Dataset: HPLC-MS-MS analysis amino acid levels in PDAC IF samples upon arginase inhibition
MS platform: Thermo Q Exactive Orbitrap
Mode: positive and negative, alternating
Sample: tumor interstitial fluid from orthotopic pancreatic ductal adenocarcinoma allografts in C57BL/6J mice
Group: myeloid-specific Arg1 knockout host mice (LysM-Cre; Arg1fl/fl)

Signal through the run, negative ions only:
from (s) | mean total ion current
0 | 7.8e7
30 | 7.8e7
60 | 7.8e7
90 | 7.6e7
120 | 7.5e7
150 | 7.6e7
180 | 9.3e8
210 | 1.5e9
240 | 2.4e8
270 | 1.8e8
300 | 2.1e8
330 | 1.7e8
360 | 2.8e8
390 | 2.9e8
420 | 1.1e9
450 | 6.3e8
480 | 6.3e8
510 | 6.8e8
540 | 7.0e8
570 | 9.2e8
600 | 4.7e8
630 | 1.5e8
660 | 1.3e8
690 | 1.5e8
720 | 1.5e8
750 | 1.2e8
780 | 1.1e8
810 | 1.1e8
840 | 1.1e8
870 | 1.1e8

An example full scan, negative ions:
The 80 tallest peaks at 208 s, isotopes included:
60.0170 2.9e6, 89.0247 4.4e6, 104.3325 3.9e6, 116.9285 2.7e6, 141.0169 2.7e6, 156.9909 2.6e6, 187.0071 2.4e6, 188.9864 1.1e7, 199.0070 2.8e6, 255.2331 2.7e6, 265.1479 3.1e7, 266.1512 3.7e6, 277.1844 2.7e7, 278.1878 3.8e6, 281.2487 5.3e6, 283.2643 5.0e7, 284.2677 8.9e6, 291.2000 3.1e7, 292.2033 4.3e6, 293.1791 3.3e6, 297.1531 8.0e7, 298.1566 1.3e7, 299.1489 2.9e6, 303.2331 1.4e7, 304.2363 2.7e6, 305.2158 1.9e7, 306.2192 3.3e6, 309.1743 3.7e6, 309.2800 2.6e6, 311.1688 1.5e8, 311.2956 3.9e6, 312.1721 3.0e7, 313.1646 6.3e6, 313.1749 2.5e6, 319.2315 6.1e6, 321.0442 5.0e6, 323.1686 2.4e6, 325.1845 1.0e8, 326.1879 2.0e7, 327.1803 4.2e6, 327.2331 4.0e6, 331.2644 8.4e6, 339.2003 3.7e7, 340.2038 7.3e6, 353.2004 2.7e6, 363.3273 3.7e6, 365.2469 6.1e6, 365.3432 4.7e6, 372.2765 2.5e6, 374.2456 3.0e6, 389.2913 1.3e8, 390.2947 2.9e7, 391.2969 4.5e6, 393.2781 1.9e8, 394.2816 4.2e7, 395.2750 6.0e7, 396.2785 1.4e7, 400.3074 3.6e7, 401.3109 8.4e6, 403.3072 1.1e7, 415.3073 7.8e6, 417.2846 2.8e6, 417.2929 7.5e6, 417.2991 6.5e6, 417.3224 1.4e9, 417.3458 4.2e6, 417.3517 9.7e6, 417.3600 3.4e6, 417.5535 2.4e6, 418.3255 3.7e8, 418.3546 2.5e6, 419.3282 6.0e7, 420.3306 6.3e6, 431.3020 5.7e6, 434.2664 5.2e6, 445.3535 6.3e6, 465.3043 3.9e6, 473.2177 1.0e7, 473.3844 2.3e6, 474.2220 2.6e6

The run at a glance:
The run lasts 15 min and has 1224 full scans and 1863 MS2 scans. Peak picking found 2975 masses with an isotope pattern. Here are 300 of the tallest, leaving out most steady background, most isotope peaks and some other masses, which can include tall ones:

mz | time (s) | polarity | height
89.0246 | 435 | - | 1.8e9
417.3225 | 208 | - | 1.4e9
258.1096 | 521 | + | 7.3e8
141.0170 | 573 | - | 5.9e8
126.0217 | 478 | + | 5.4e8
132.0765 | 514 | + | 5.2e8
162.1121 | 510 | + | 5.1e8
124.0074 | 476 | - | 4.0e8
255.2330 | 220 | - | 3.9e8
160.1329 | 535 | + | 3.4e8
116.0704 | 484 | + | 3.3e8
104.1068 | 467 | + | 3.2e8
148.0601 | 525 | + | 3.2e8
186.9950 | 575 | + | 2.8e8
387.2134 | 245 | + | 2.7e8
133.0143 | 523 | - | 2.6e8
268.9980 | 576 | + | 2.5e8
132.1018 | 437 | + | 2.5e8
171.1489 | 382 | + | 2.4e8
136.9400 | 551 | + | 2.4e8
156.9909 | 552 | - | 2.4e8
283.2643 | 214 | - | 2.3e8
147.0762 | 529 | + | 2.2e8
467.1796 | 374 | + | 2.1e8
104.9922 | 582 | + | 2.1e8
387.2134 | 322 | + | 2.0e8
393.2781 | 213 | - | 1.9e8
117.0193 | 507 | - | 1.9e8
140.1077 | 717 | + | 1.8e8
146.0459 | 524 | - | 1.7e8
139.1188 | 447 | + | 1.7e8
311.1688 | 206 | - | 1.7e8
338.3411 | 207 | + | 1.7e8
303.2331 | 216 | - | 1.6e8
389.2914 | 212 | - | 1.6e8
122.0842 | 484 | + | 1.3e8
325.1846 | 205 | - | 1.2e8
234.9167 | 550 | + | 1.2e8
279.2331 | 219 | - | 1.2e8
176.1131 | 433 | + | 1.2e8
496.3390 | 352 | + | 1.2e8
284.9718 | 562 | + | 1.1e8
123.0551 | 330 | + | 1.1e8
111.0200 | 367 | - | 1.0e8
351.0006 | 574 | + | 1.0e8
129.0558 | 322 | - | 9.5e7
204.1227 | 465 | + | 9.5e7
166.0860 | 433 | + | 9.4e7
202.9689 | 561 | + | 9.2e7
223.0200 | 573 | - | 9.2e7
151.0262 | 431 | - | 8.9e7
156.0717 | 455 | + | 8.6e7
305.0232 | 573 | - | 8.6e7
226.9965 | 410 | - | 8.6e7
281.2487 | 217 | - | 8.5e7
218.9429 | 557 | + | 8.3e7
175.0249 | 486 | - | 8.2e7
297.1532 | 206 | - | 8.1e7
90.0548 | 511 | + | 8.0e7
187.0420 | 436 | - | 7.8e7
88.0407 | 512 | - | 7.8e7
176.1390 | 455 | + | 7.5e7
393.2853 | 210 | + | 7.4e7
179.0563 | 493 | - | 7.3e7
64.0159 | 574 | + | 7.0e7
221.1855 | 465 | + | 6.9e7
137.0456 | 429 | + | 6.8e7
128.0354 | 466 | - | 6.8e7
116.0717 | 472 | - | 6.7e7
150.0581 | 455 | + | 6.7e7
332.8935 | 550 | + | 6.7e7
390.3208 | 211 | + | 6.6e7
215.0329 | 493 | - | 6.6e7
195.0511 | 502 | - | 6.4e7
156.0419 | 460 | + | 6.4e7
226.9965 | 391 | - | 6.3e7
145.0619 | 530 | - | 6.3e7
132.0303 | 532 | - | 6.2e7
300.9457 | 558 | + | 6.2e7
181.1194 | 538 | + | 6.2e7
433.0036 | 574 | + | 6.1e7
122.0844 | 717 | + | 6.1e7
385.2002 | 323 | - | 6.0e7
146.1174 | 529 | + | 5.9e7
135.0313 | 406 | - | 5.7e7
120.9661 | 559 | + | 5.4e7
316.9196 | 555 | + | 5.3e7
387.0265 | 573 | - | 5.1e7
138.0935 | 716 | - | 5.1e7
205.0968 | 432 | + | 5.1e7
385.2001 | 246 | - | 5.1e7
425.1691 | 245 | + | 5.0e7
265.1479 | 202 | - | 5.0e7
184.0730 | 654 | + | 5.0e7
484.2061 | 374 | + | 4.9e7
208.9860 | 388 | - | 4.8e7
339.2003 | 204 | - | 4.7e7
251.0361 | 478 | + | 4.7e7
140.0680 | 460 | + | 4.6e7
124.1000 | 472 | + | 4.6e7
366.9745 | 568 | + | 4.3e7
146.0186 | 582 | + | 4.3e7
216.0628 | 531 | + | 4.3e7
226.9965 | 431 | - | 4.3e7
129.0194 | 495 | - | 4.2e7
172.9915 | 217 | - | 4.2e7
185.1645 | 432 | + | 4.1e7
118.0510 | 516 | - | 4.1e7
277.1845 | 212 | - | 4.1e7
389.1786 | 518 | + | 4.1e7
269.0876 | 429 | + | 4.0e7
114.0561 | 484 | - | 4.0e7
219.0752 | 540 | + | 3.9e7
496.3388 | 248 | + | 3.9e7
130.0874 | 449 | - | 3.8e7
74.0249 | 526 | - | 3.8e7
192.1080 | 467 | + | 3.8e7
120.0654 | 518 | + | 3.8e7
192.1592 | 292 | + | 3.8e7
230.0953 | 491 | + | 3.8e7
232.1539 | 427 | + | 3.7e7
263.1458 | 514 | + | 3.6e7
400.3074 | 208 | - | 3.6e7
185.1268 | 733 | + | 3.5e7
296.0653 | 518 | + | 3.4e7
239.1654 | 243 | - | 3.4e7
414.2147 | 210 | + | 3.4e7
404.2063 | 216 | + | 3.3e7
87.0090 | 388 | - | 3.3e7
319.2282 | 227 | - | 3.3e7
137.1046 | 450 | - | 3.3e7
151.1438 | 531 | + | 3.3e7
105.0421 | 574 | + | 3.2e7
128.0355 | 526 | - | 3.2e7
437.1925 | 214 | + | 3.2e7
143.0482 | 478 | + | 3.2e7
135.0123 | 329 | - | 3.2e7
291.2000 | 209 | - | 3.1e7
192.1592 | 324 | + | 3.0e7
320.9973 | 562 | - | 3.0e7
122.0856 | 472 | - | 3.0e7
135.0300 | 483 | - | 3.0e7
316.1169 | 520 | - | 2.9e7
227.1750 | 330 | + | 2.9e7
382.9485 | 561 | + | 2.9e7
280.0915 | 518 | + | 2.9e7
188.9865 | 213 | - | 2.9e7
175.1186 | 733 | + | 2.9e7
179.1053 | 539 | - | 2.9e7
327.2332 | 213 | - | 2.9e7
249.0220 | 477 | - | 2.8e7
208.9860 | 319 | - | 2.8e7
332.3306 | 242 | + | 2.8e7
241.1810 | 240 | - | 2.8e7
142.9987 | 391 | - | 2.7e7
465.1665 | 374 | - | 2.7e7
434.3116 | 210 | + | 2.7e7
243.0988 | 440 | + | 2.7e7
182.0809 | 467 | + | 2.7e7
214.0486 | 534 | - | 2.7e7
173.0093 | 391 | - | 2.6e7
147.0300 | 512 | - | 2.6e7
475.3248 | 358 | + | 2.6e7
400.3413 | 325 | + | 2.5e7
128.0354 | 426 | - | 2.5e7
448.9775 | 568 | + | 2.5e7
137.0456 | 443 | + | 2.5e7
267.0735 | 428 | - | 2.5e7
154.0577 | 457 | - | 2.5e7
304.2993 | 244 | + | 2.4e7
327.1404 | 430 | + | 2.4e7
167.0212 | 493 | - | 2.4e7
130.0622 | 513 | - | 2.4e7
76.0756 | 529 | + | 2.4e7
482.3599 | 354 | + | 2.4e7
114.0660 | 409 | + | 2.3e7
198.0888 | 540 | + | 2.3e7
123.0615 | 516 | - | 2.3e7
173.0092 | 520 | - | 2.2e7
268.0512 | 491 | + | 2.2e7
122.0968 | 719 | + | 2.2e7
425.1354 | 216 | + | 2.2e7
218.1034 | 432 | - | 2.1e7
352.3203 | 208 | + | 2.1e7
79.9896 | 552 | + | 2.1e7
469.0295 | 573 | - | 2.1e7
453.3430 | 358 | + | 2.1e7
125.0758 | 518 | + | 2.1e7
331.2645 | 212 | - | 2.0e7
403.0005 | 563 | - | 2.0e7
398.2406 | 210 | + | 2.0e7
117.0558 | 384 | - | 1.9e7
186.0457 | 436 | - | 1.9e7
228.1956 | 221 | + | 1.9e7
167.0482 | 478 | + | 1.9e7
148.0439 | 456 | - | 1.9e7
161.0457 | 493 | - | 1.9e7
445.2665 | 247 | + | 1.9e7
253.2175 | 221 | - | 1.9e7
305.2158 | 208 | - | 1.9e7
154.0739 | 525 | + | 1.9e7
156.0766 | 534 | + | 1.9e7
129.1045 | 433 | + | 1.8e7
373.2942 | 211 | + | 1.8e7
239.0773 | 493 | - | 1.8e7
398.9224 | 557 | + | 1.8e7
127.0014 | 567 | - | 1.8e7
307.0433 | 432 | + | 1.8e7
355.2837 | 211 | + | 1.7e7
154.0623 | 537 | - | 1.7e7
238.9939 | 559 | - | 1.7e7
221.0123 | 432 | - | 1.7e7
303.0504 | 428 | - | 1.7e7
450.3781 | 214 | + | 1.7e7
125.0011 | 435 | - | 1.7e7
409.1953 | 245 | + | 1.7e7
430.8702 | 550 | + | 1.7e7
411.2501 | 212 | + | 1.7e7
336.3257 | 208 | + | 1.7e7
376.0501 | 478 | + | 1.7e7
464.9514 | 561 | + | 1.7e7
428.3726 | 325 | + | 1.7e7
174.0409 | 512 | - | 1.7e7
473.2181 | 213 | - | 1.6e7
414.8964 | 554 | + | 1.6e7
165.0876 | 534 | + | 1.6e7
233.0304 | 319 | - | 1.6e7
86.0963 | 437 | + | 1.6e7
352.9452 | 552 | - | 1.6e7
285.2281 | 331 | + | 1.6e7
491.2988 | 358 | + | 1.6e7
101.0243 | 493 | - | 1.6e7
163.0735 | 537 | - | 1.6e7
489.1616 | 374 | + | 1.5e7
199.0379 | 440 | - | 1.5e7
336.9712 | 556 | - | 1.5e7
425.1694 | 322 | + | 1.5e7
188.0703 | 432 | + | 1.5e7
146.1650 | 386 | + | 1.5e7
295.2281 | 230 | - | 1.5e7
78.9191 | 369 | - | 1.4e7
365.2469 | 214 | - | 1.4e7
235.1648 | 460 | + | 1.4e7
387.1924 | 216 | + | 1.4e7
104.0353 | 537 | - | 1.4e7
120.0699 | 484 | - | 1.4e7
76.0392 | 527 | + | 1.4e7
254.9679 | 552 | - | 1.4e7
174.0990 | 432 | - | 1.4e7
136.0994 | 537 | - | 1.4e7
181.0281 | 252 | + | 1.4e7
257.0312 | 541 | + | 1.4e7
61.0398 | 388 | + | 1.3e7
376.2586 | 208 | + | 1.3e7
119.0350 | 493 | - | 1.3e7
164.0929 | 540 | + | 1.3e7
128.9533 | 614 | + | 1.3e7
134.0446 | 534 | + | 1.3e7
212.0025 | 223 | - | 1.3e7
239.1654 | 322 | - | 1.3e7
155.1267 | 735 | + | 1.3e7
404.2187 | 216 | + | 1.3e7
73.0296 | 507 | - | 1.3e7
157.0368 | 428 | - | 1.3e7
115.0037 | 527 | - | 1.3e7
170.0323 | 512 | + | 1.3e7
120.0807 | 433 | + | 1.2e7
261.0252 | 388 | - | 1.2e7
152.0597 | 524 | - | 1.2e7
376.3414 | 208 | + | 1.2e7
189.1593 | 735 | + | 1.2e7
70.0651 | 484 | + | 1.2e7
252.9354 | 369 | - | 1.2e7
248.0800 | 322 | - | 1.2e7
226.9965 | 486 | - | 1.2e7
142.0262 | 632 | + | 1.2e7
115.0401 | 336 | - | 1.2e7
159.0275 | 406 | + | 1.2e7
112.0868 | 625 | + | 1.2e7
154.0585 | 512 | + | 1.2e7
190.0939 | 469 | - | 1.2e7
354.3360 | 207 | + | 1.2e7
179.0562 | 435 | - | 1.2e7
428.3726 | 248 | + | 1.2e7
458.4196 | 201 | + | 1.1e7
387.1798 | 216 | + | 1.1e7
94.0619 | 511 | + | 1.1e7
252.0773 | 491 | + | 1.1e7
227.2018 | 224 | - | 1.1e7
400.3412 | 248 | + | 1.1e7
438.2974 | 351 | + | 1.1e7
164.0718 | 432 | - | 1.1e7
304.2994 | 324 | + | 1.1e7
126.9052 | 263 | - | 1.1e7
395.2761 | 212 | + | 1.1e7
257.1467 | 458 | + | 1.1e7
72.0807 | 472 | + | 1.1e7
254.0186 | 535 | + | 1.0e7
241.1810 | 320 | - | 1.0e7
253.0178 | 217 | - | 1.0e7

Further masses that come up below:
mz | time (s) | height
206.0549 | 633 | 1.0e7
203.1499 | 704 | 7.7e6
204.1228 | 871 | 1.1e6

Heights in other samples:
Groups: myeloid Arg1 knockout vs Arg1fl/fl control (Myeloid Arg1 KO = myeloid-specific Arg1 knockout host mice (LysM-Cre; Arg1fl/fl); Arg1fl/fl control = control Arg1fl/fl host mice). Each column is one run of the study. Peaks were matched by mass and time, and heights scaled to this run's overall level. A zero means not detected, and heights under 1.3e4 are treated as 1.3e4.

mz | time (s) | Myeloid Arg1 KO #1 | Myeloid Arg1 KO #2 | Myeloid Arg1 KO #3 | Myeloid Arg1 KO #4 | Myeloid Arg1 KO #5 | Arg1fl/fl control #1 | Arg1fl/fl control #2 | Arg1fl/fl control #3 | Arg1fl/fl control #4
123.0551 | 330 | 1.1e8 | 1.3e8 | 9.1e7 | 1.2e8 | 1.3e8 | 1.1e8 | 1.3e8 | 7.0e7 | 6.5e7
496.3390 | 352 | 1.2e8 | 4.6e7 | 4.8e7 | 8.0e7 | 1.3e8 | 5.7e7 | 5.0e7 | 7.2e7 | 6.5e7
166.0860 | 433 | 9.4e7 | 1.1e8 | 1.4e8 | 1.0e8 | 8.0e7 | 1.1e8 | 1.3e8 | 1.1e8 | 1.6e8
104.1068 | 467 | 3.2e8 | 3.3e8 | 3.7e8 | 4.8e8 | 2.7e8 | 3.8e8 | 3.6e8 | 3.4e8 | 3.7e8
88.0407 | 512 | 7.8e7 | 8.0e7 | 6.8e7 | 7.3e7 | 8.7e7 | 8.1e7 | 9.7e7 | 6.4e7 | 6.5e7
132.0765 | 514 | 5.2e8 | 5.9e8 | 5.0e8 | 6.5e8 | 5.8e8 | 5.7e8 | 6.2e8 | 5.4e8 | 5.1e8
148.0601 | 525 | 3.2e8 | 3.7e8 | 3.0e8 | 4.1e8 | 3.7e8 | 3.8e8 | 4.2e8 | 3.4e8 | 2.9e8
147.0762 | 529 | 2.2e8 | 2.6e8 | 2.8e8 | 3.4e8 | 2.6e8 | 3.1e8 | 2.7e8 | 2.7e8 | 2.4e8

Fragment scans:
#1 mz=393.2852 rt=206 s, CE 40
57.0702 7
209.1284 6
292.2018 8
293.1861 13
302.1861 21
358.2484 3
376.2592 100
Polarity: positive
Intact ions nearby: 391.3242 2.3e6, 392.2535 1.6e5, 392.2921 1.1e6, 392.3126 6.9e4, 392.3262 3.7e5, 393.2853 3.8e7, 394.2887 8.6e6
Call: Tentatively CC(C)(C)C(=O)Nc1cc(NC(=O)C(C)(C)C)cc(NC(=O)C(C)(C)C)c1 (C21H33N3O3, [M+NH4]+). Estimated probability 0.65.
Candidates for C21H33N3O3 [M+NH4]+, with the chance of each:
- CC(C)(C)C(=O)Nc1cc(NC(=O)C(C)(C)C)cc(NC(=O)C(C)(C)C)c1 0.65
- N-[3,5-bis(2-methylbutanoylamino)phenyl]-2-methylbutanamide, CCC(C)C(=O)Nc1cc(NC(=O)C(C)CC)cc(NC(=O)C(C)CC)c1 0.05
- not listed 0.30
Fragment ions:
- 57.0702 C4H9+
- 209.1284 C11H17N2O2+ loss of C10H20N2O
- 292.2018 C16H26N3O2+ loss of C5H11NO
- 293.1861 C16H25N2O3+ loss of C5H12N2
- 376.2592 C21H34N3O3+ loss of NH3

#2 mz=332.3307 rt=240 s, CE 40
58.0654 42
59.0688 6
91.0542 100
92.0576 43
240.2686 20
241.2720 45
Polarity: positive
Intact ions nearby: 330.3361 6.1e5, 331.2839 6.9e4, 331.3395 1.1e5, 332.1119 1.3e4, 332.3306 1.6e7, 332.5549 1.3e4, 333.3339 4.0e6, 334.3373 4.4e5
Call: [M]+ of C23H42N: Benzyl-dimethyl-tetradecylammonium, CCCCCCCCCCCCCC[N+](C)(C)Cc1ccccc1, or an isomer much like it. Estimated probability 0.95.
Fragment ions:
- 58.0654 C3H8N+
- 91.0542 C7H7+
- 240.2686 C16H34N+ loss of C7H8

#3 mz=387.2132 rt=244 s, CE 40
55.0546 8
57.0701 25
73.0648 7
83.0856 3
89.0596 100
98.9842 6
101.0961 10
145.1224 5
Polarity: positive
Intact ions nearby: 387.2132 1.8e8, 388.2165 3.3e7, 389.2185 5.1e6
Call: Tentatively bis[2-(2-butoxyethoxy)ethyl] hydrogen phosphate, CCCCOCCOCCOP(=O)(O)OCCOCCOCCCC (C16H35O8P, [M+H]+). Estimated probability 0.70. Likely class: Organic phosphoric acids and derivatives.
Candidates for C16H35O8P [M+H]+, with the chance of each:
- bis[2-(2-butoxyethoxy)ethyl] hydrogen phosphate, CCCCOCCOCCOP(=O)(O)OCCOCCOCCCC 0.70
- not listed 0.30
Fragment ions:
- 55.0546 C4H7+
- 57.0701 C4H9+
- 73.0648 C4H9O+
- 89.0596 C4H9O2+
- 98.9842 H4O4P+
- 101.0961 C6H13O+
- 145.1224 C8H17O2+

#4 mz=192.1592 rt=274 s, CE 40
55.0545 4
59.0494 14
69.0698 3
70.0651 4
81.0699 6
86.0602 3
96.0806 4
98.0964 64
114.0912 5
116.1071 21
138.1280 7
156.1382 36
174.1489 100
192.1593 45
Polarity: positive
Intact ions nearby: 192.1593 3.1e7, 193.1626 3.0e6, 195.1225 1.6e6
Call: C9H21NO3, seen as [M+H]+. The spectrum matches Triisopropanolamine, CC(O)CN(CC(C)O)CC(C)O (MSI level 2). Regioisomers cannot be ruled out by MS2.
Fragment ions:
- 59.0494 C3H7O+ loss of C6H15NO2
- 81.0699 C6H9+
- 96.0806 C6H10N+
- 98.0964 C6H12N+
- 114.0912 C6H12NO+
- 116.1071 C6H14NO+ loss of C3H8O2
- 138.1280 C9H16N+ loss of 3 H2O
- 156.1382 C9H18NO+ loss of 2 H2O
- 174.1489 C9H20NO2+ loss of H2O
- 192.1593 C9H22NO3+ (precursor)

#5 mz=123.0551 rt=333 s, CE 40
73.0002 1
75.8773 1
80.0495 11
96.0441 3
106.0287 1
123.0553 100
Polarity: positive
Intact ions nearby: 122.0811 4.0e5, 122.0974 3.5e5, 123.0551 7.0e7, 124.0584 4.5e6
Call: C6H6N2O, seen as [M+H]+; assigned to Nicotinamide, NC(=O)c1cccnc1. Estimated probability 0.91.
Candidates for C6H6N2O [M+H]+, with the chance of each:
- Nicotinamide, NC(=O)c1cccnc1 0.91
- not listed 0.09
Fragment ions:
- 80.0495 C5H6N+ loss of HNCO
- 96.0441 C5H6NO+ loss of HCN
- 106.0287 C6H4NO+ loss of NH3
- 123.0553 C6H7N2O+ (precursor)

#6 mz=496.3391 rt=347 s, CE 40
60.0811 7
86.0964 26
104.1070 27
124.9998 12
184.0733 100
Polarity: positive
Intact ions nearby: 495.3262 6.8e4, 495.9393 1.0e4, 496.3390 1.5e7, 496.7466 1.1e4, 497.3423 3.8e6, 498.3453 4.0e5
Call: Lipid: LPC 16:0 (C24H50NO7P, [M+H]+). Branching and the place of the chain on the backbone are not determined.
Fragment ions:
- 60.0811 C3H10N+
- 86.0964 C5H12N+
- 104.1070 C5H14NO+
- 124.9998 C2H6O4P+
- 184.0733 C5H15NO4P+

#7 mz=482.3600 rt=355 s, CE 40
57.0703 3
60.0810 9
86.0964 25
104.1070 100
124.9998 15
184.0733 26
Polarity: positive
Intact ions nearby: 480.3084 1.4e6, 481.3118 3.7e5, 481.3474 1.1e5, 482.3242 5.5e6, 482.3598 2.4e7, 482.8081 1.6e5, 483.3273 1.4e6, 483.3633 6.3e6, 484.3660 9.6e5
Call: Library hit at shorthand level: LPC O-16:0 | C24H52NO6P | [M+H]+.
Fragment ions:
- 57.0703 C4H9+
- 60.0810 C3H10N+
- 86.0964 C5H12N+
- 104.1070 C5H14NO+
- 124.9998 C2H6O4P+
- 184.0733 C5H15NO4P+

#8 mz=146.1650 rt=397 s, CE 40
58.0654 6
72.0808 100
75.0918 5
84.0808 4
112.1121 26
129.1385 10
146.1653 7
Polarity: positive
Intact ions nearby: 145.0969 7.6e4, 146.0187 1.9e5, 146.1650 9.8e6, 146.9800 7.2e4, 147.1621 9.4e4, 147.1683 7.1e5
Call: [M+H]+ of spermidine (C7H19N3); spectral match. NCCCCNCCCN A positional isomer or stereoisomer could give the same spectrum.
Fragment ions:
- 58.0654 C3H8N+ loss of C4H12N2
- 72.0808 C4H10N+ (*CCCCN)
- 75.0918 C3H11N2+ loss of C4H9N
- 129.1385 C7H17N2+ loss of NH3
- 146.1653 C7H20N3+ (precursor)

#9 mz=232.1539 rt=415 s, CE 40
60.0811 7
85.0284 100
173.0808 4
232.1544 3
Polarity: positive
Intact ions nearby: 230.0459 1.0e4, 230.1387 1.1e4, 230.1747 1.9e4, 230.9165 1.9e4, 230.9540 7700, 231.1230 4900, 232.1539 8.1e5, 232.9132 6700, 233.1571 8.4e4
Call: [M]+ of CAR 4:0, C11H22NO4; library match, given at the level the spectrum supports.
Fragment ions:
- 60.0811 C3H10N+ loss of C8H12O4
- 85.0284 C4H5O2+ loss of C7H17NO2
- 173.0808 C8H13O4+ loss of C3H9N
- 232.1544 C11H22NO4+ (precursor)

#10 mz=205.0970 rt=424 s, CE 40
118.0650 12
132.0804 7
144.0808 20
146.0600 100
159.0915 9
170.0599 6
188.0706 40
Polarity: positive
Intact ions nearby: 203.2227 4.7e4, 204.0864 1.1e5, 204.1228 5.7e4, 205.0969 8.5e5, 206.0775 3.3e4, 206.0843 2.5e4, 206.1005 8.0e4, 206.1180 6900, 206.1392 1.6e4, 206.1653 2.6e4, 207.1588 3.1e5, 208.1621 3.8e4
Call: [M+H]+, C11H12N2O2, c1cccc2c(CC(N)C(=O)O)c[nH]c12, Tryptophan [level 2] A positional isomer or stereoisomer could give the same spectrum.
Fragment ions:
- 118.0650 C8H8N+ (*c1c[nH]c2ccccc12)
- 132.0804 C9H10N+ (*Cc1c[nH]c2ccccc12)
- 144.0808 C10H10N+ loss of CH3NO2
- 146.0600 C9H8NO+ loss of C2H5NO
- 159.0915 C10H11N2+ tryptophan immonium
- 170.0599 C11H8NO+ loss of H2O + NH3
- 188.0706 C11H10NO2+ loss of NH3

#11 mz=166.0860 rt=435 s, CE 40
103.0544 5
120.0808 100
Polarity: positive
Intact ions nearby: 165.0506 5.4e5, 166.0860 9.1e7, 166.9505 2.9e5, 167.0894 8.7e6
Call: [M+H]+ of Phenylalanine (C9H11NO2); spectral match. c1ccccc1CC(N)C(=O)O No standard was run, so an isomer is possible.
Fragment ions:
- 103.0544 C8H7+ loss of CH5NO2
- 120.0808 C8H10N+ loss of CH2O2

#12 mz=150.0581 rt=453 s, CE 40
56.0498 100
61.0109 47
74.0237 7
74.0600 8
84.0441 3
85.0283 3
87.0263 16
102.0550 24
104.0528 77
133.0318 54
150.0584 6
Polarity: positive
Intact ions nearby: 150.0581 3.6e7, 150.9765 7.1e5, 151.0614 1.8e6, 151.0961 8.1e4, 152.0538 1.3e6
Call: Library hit: Methionine; C5H11NO2S; [M+H]+; O=C(O)C(N)CCSC.
Fragment ions:
- 56.0498 C3H6N+ loss of C2H6O2S
- 61.0109 C2H5S+ loss of C3H7NO2
- 74.0237 C2H4NO2+ loss of C3H8S
- 74.0600 C3H8NO+ loss of C2H4OS
- 84.0441 C4H6NO+
- 85.0283 C4H5O2+
- 87.0263 C4H7S+ loss of CH5NO2
- 102.0550 C4H8NO2+ loss of CH4S
- 104.0528 C4H10NS+ loss of CH2O2
- 133.0318 C5H9O2S+ loss of NH3
- 150.0584 C5H12NO2S+ (precursor)

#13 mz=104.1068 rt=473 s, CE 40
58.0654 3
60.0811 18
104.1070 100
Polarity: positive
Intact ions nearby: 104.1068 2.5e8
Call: C5H14NO, seen as [M]+; assigned to Choline, C[N+](C)(C)CCO. Estimated probability 0.93. Likely class: Organonitrogen compounds.
Candidates for C5H14NO [M]+, with the chance of each:
- Choline, C[N+](C)(C)CCO 0.93
- not listed 0.07
Fragment ions:
- 58.0654 C3H8N+ dimethyliminium
- 60.0811 C3H10N+ protonated trimethylamine
- 104.1070 C5H14NO+ (precursor)

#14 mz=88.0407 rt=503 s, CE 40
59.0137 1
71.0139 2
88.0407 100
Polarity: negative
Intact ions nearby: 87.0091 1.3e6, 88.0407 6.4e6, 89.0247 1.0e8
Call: Tentatively Alanine, CC(N)C(=O)O (C3H7NO2, [M-H]-). Estimated probability 0.63.
Candidates for C3H7NO2 [M-H]-, with the chance of each:
- Alanine, CC(N)C(=O)O 0.63
- beta-Alanine, NCCC(=O)O 0.06
- not listed 0.31
Fragment ions:
- 59.0137 C2H3O2- loss of CH3N
- 71.0139 C3H3O2- loss of NH3
- 88.0407 C3H6NO2- (precursor)

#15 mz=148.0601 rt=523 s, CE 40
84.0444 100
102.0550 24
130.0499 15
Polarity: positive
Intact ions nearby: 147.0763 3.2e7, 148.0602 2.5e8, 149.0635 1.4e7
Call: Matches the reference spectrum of glutamic acid. Formula C5H9NO4, ion [M+H]+, structure NC(CCC(=O)O)C(=O)O. Isomers are not excluded.
Fragment ions:
- 84.0444 C4H6NO+ loss of CH2O2 + H2O
- 102.0550 C4H8NO2+ loss of CH2O2
- 130.0499 C5H8NO3+ loss of H2O

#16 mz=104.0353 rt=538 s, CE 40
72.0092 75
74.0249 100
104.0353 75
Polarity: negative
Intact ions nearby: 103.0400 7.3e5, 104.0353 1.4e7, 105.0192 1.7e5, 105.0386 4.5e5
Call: [M-H]- of C3H7NO3, probably SERINE, NC(CO)C(=O)O. Estimated probability 0.89. Likely class: Carboxylic acids and derivatives.
Candidates for C3H7NO3 [M-H]-, with the chance of each:
- SERINE, NC(CO)C(=O)O 0.89
- not listed 0.11
Fragment ions:
- 72.0092 C2H2NO2- loss of CH4O
- 74.0249 C2H4NO2- glycinate
- 104.0353 C3H6NO3- (precursor)

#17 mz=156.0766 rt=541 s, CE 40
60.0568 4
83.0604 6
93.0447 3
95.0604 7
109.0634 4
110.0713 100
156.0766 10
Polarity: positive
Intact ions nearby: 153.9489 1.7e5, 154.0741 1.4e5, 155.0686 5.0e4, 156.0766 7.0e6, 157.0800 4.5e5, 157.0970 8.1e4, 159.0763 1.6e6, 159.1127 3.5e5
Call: histidine, C6H9N3O2, [M+H]+, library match (level 2). SMILES NC(Cc1cnc[nH]1)C(=O)O.
Fragment ions:
- 83.0604 C4H7N2+ (*Cc1cnc[nH]1)
- 93.0447 C5H5N2+ loss of CH5NO2
- 95.0604 C5H7N2+ loss of CH3NO2
- 110.0713 C5H8N3+ histidine immonium
- 156.0766 C6H10N3O2+ (precursor)

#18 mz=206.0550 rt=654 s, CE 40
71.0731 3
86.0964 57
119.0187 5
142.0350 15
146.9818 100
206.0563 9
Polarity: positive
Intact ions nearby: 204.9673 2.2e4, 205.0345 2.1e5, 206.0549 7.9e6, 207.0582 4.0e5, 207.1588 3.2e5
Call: [M+Na]+ of C5H14NO4P, probably Phosphocholine, C[N+](C)(C)CCOP(=O)([O-])O. Estimated probability 0.88.
Candidates for C5H14NO4P [M+Na]+, with the chance of each:
- Phosphocholine, C[N+](C)(C)CCOP(=O)([O-])O 0.88
- not listed 0.12
Fragment ions:
- 86.0964 C5H12N+ loss of H2NaO4P
- 146.9818 C2H5NaO4P+ loss of C3H9N
- 206.0563 C5H14NNaO4P+ (precursor)

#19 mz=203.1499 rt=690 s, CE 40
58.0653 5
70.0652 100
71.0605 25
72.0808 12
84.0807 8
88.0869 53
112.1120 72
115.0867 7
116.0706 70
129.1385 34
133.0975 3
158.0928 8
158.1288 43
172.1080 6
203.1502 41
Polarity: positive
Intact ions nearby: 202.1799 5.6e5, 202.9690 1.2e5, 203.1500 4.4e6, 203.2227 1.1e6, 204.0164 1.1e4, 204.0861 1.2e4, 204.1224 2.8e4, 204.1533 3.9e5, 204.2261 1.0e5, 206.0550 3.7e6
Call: Tentatively Symmetric dimethylarginine, CN=C(NC)NCCCC(N)C(=O)O (C8H18N4O2, [M+H]+). Estimated probability 0.51. Likely class: Carboxylic acids and derivatives.
Candidates for C8H18N4O2 [M+H]+, with the chance of each:
- Symmetric dimethylarginine, CN=C(NC)NCCCC(N)C(=O)O 0.51
- N,N-dimethylarginine, [H]N=C(NCCCC(N)C(=O)O)N(C)C 0.12
- not listed 0.37
Fragment ions:
- 58.0653 C3H8N+ loss of C5H11N3O2
- 70.0652 C4H8N+ loss of C4H11N3O2
- 71.0605 C3H7N2+ loss of C5H12N2O2
- 72.0808 C4H10N+ loss of C4H9N3O2
- 84.0807 C5H10N+ loss of C3H9N3O2
- 88.0869 C3H10N3+ loss of C5H9NO2
- 112.1120 C7H14N+ loss of CH5N3O2
- 115.0867 C5H11N2O+ loss of C3H8N2O
- 116.0706 C5H10NO2+ loss of C3H9N3
- 129.1385 C7H17N2+ loss of CH2N2O2
- 158.0928 C6H12N3O2+ loss of C2H7N
- 158.1288 C7H16N3O+ loss of CH3NO
- 172.1080 C7H14N3O2+ loss of CH5N
- 203.1502 C8H19N4O2+ (precursor)

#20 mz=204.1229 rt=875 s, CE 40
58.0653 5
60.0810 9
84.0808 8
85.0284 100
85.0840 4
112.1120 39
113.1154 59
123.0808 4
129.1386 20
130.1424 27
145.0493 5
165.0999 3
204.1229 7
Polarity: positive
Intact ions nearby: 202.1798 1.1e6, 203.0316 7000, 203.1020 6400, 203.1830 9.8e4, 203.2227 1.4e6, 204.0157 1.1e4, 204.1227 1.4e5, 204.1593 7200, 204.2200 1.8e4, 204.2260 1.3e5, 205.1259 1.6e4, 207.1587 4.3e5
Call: [M]+ of C9H18NO4; a weak lead is Acetylcarnitine, CC(=O)OC(CC(=O)O)C[N+](C)(C)C or something close to it. Estimated probability 0.67. The spectrum may be mixed.
Fragment ions:
- 58.0653 C3H8N+ loss of C6H10O4
- 60.0810 C3H10N+ loss of C6H8O4
- 84.0808 C5H10N+ loss of C4H8O4
- 85.0284 C4H5O2+ loss of C5H13NO2
- 112.1120 C7H14N+ loss of C2H4O4
- 123.0808 C8H11O+
- 145.0493 C6H9O4+ loss of C3H9N
- 204.1229 C9H18NO4+ (precursor)

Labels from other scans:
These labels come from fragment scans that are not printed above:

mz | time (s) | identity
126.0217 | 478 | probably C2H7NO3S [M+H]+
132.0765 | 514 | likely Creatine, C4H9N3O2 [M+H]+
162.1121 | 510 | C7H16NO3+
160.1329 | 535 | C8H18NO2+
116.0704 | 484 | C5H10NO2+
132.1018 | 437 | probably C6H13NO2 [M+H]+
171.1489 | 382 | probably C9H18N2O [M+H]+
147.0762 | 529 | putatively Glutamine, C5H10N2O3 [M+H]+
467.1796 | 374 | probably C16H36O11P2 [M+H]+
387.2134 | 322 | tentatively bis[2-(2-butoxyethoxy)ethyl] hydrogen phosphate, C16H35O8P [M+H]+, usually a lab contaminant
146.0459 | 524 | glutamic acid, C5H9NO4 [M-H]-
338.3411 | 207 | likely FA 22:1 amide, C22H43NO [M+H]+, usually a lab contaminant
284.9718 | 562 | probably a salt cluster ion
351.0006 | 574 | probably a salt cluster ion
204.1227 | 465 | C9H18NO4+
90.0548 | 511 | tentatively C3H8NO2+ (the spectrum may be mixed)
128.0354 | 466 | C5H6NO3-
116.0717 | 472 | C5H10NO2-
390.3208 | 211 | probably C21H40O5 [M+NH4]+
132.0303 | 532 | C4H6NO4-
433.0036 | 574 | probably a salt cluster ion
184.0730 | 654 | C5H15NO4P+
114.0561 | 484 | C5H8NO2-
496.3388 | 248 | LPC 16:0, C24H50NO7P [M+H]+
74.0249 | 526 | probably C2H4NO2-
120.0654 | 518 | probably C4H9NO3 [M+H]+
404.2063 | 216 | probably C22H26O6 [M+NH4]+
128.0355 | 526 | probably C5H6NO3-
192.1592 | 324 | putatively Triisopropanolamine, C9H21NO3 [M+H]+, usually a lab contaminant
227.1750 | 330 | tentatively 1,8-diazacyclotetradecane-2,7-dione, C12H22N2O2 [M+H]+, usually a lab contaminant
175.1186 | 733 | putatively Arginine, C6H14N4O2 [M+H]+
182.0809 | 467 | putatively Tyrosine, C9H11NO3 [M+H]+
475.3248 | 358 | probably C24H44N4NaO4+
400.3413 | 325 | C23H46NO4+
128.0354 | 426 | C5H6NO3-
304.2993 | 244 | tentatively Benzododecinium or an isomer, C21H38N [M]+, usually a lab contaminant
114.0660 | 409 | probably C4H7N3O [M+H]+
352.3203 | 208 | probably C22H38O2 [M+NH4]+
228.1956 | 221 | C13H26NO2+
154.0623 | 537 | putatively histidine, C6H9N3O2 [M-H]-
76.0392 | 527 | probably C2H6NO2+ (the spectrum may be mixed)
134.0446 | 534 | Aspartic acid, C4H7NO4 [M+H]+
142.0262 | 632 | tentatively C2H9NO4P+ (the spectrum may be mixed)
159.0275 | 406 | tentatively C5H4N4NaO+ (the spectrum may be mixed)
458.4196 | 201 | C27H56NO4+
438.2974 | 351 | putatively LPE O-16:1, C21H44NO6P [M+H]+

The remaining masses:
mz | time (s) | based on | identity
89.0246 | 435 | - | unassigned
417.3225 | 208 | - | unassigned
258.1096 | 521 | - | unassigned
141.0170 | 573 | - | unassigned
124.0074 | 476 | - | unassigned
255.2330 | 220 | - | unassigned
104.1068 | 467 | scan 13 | Choline, C5H14NO [M]+
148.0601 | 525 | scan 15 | putatively glutamic acid, C5H9NO4 [M+H]+
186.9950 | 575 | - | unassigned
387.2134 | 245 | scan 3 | tentatively bis[2-(2-butoxyethoxy)ethyl] hydrogen phosphate, C16H35O8P [M+H]+, usually a lab contaminant
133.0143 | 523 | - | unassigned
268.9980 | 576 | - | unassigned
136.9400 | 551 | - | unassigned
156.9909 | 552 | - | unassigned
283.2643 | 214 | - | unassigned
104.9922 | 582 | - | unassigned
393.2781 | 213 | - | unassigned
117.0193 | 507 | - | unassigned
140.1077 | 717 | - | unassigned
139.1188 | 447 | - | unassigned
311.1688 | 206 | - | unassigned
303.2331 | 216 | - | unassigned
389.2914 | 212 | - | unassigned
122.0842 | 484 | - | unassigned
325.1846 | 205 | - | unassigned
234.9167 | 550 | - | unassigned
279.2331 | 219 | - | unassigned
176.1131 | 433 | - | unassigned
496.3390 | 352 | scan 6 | LPC 16:0, C24H50NO7P [M+H]+
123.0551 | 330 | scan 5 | Nicotinamide, C6H6N2O [M+H]+
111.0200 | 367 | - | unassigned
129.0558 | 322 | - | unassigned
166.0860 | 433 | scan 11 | putatively Phenylalanine, C9H11NO2 [M+H]+
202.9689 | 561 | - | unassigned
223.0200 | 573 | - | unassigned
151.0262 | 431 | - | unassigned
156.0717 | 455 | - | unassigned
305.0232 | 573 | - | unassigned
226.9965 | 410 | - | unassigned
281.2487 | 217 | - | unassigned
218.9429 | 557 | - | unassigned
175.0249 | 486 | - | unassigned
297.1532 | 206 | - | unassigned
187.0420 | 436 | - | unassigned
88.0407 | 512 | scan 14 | tentatively Alanine, C3H7NO2 [M-H]-
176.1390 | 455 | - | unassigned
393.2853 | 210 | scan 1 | tentatively CC(C)(C)C(=O)Nc1cc(NC(=O)C(C)(C)C)cc(NC(=O)C(C)(C)C)c1, C21H33N3O3 [M+NH4]+, usually a lab contaminant
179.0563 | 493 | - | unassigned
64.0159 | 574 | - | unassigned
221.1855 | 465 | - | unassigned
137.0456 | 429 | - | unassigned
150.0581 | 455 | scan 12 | putatively Methionine, C5H11NO2S [M+H]+
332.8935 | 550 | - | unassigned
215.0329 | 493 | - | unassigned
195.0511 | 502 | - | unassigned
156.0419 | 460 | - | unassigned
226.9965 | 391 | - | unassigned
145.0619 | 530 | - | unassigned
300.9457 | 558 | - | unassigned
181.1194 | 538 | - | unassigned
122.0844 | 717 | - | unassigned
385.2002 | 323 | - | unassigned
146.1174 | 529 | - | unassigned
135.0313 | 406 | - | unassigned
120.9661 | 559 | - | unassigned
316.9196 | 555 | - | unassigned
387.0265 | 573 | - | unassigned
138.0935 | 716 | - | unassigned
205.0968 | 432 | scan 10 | putatively Tryptophan, C11H12N2O2 [M+H]+
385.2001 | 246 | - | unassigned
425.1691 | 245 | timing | probably [M+K]+ of the molecule that gives 387.2134 (C16H35O8P), usually a lab contaminant
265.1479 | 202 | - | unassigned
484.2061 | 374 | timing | probably [M+NH4]+ of the molecule that gives 467.1796 (C16H36O11P2)
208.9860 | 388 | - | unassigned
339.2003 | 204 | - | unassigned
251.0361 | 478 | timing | probably [2M+H]+ of the molecule that gives 126.0217 (C2H7NO3S)
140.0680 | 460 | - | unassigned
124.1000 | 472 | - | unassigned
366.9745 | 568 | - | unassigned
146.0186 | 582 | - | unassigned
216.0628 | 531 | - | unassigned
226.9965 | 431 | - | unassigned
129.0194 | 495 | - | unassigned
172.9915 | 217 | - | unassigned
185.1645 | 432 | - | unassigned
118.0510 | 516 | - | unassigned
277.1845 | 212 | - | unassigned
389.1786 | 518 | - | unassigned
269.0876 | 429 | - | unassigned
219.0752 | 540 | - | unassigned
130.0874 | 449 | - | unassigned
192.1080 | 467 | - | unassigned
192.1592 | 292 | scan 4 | putatively Triisopropanolamine, C9H21NO3 [M+H]+, usually a lab contaminant
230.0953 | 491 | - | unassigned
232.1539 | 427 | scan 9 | putatively CAR 4:0, C11H22NO4 [M]+
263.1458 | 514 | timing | probably [2M+H]+ of the molecule that gives 132.0765 (likely Creatine)
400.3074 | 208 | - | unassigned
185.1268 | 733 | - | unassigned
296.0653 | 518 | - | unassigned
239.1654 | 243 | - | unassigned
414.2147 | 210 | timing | probably [M+K]+ of the molecule that gives 393.2853 (C21H33N3O3), usually a lab contaminant
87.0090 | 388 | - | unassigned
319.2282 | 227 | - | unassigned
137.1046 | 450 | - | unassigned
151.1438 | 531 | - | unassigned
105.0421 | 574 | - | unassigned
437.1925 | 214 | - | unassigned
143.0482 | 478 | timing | probably [M+NH4]+ of the molecule that gives 126.0217 (C2H7NO3S)
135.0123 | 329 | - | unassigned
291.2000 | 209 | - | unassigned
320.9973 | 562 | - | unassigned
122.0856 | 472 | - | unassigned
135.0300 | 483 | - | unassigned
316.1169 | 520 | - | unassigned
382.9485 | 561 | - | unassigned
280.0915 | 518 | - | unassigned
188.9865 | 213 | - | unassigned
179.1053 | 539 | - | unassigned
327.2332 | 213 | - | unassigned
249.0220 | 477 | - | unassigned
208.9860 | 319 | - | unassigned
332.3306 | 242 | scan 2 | Benzyl-dimethyl-tetradecylammonium or an isomer, C23H42N [M]+, usually a lab contaminant
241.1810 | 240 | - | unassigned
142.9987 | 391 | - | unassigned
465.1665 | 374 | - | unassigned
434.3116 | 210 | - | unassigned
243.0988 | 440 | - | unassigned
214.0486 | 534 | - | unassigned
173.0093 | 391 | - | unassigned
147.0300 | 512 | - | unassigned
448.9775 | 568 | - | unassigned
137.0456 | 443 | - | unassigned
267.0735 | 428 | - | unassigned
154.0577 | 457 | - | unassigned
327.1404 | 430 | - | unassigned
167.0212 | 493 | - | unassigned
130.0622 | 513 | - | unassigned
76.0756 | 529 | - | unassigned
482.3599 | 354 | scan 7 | putatively LPC O-16:0, C24H52NO6P [M+H]+
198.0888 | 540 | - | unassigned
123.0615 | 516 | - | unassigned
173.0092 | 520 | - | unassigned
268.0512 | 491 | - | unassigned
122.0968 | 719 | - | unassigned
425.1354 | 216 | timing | probably [M+K]+ of the molecule that gives 404.2063 (C22H26O6)
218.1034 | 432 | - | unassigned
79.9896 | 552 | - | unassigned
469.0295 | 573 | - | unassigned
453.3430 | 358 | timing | probably [M+H]+ of the molecule that gives 475.3248 (C24H44N4O4)
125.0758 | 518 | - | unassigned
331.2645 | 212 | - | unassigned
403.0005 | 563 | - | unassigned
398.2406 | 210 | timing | probably [M+Na]+ of the molecule that gives 393.2853 (C21H33N3O3), usually a lab contaminant
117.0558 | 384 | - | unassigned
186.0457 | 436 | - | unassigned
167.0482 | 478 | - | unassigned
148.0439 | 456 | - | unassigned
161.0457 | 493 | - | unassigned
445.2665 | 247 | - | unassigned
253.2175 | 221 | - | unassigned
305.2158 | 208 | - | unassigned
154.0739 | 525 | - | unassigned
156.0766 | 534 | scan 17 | putatively histidine, C6H9N3O2 [M+H]+
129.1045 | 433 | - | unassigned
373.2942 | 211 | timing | probably [M+H]+ of the molecule that gives 390.3208 (C21H40O5)
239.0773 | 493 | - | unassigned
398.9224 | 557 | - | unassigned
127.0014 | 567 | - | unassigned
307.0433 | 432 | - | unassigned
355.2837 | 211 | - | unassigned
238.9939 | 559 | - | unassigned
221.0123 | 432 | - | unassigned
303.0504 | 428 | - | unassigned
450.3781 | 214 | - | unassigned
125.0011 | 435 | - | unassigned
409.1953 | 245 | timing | probably [M+Na]+ of the molecule that gives 387.2134 (C16H35O8P), usually a lab contaminant
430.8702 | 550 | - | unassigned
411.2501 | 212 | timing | probably [M+K]+ of the molecule that gives 390.3208 (C21H40O5)
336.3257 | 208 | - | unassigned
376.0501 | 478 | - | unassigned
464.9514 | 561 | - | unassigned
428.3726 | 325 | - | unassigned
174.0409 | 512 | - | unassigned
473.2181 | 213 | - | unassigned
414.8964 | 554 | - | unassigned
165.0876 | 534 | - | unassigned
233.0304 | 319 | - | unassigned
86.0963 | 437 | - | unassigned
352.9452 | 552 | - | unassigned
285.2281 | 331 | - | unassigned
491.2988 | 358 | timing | probably [M+K]+ of the molecule that gives 475.3248 (C24H44N4O4)
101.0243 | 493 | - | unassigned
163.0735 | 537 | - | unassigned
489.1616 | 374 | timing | probably [M+Na]+ of the molecule that gives 467.1796 (C16H36O11P2)
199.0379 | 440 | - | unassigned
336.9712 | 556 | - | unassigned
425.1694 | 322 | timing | probably [M+K]+ of the molecule that gives 387.2134 (C16H35O8P), usually a lab contaminant
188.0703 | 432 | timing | probably [M+H-NH3]+ of the molecule that gives 205.0968 (putatively Tryptophan)
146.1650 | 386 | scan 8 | putatively spermidine, C7H19N3 [M+H]+
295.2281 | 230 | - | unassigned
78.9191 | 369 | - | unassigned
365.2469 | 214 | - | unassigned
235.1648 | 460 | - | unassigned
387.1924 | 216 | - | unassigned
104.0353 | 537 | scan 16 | likely SERINE, C3H7NO3 [M-H]-
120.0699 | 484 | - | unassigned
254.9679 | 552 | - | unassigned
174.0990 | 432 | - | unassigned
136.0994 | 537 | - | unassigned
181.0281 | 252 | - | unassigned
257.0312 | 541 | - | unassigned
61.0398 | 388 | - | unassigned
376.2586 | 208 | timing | probably [M+H]+ of the molecule that gives 393.2853 (C21H33N3O3), usually a lab contaminant
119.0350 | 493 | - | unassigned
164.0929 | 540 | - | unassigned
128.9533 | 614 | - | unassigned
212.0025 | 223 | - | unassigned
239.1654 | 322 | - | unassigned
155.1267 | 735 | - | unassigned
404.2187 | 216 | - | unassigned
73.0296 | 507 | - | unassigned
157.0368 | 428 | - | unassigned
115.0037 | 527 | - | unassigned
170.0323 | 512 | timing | probably [M+K]+ of the molecule that gives 132.0765 (likely Creatine)
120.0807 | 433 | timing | probably an in-source fragment of the molecule that gives 166.0860 (putatively Phenylalanine)
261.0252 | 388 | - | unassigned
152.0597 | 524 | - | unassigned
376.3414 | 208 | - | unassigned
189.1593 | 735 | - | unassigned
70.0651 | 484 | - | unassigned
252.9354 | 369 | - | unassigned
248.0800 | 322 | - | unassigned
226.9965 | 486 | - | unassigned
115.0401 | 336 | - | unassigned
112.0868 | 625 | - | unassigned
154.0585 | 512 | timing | probably [M+Na]+ of the molecule that gives 132.0765 (likely Creatine)
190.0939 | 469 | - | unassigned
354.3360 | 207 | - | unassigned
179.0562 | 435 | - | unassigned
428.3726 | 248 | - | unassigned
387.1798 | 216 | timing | probably [M+H]+ of the molecule that gives 404.2063 (C22H26O6)
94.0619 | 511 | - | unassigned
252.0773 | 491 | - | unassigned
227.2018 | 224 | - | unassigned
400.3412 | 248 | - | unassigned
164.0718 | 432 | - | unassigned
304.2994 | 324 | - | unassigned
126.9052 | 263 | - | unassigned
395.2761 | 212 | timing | probably [M+Na]+ of the molecule that gives 390.3208 (C21H40O5)
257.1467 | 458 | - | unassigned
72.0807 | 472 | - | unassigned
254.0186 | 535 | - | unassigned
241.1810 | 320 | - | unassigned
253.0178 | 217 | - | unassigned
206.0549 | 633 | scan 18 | likely Phosphocholine, C5H14NO4P [M+Na]+
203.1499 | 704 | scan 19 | tentatively Symmetric dimethylarginine, C8H18N4O2 [M+H]+
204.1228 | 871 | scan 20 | tentatively Acetylcarnitine or an isomer, C9H18NO4 [M]+ (the spectrum may be mixed)

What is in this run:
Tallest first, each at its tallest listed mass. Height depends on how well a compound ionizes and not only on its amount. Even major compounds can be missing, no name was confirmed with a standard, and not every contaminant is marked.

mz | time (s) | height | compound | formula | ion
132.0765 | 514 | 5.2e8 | likely Creatine | C4H9N3O2 | [M+H]+
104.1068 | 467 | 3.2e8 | Choline | C5H14NO | [M]+
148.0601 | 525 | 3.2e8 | putatively glutamic acid | C5H9NO4 | [M+H]+
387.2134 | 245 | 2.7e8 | tentatively bis[2-(2-butoxyethoxy)ethyl] hydrogen phosphate, usually a lab contaminant | C16H35O8P | [M+H]+
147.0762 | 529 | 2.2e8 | putatively Glutamine | C5H10N2O3 | [M+H]+
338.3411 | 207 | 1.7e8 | likely FA 22:1 amide, usually a lab contaminant | C22H43NO | [M+H]+
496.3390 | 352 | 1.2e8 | LPC 16:0 | C24H50NO7P | [M+H]+
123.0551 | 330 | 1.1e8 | Nicotinamide | C6H6N2O | [M+H]+
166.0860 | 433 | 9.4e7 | putatively Phenylalanine | C9H11NO2 | [M+H]+
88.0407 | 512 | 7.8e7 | tentatively Alanine | C3H7NO2 | [M-H]-
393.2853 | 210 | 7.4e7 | tentatively CC(C)(C)C(=O)Nc1cc(NC(=O)C(C)(C)C)cc(NC(=O)C(C)(C)C)c1, usually a lab contaminant | C21H33N3O3 | [M+NH4]+
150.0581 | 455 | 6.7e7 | putatively Methionine | C5H11NO2S | [M+H]+
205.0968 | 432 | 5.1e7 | putatively Tryptophan | C11H12N2O2 | [M+H]+
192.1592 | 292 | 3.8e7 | putatively Triisopropanolamine, usually a lab contaminant | C9H21NO3 | [M+H]+
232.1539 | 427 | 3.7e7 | putatively CAR 4:0 | C11H22NO4 | [M]+
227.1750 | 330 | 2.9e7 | tentatively 1,8-diazacyclotetradecane-2,7-dione, usually a lab contaminant | C12H22N2O2 | [M+H]+
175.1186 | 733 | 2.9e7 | putatively Arginine | C6H14N4O2 | [M+H]+
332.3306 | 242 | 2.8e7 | Benzyl-dimethyl-tetradecylammonium or an isomer, usually a lab contaminant | C23H42N | [M]+
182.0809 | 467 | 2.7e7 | putatively Tyrosine | C9H11NO3 | [M+H]+
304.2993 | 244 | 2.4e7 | tentatively Benzododecinium or an isomer, usually a lab contaminant | C21H38N | [M]+
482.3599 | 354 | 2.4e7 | putatively LPC O-16:0 | C24H52NO6P | [M+H]+
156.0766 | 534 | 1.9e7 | putatively histidine | C6H9N3O2 | [M+H]+
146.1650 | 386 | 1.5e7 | putatively spermidine | C7H19N3 | [M+H]+
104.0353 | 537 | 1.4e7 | likely SERINE | C3H7NO3 | [M-H]-
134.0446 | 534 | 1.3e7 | Aspartic acid | C4H7NO4 | [M+H]+
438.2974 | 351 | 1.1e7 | putatively LPE O-16:1 | C21H44NO6P | [M+H]+
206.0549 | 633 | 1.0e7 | likely Phosphocholine | C5H14NO4P | [M+Na]+
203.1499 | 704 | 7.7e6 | tentatively Symmetric dimethylarginine | C8H18N4O2 | [M+H]+
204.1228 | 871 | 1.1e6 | tentatively Acetylcarnitine or an isomer (the spectrum may be mixed) | C9H18NO4 | [M]+

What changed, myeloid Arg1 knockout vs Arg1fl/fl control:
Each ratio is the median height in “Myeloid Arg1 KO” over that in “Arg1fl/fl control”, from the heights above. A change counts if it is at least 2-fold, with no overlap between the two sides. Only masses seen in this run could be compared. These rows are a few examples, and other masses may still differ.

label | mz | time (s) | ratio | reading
Nicotinamide, C6H6N2O [M+H]+ | 123.0551 | 330 | 1.3 | no clear difference
LPC 16:0, C24H50NO7P [M+H]+ | 496.3390 | 352 | 1.3 | no clear difference
tentatively Alanine, C3H7NO2 [M-H]- | 88.0407 | 512 | 1.1 | no clear difference
likely Creatine, C4H9N3O2 [M+H]+ | 132.0765 | 514 | 1 | no clear difference
putatively glutamic acid, C5H9NO4 [M+H]+ | 148.0601 | 525 | 1 | no clear difference
putatively Glutamine, C5H10N2O3 [M+H]+ | 147.0762 | 529 | 0.96 | no clear difference
Choline, C5H14NO [M]+ | 104.1068 | 467 | 0.9 | no clear difference
putatively Phenylalanine, C9H11NO2 [M+H]+ | 166.0860 | 433 | 0.83 | no clear difference

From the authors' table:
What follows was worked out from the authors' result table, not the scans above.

# Amino acids in mouse pancreatic tumor interstitial fluid after myeloid-specific Arg1 deletion

Pancreatic ductal adenocarcinoma cells were implanted into the pancreas of mice lacking arginase-1 in myeloid cells (LysM-Cre; Arg1 floxed) or of floxed littermates without Cre. At end stage, interstitial fluid was spun out of the tumors and its amino acids were measured by targeted LC-MS. Arginase-1 converts arginine to ornithine and urea, and myeloid cells that express it are thought to drain arginine from the tumor microenvironment.

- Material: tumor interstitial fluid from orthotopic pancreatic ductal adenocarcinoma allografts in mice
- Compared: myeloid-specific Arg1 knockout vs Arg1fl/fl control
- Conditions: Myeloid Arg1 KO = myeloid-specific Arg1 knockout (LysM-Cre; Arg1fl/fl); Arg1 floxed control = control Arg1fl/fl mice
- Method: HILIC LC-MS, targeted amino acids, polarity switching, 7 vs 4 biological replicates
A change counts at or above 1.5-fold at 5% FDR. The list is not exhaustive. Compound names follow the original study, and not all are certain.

Of 16 compounds tested, 1 was higher and none lower in “Myeloid Arg1 KO” than in “Arg1 floxed control”.

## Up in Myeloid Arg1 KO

| Name | Factor | Consistent replicates | q |
| --- | --- | --- | --- |
| Arginine | 16× | 7/7 | 0.01 |

Arginine is higher in tumors whose myeloid cells lack arginase-1. This supports myeloid arginase as a main cause of the low arginine in pancreatic tumor fluid. One control tumor already had fairly high arginine.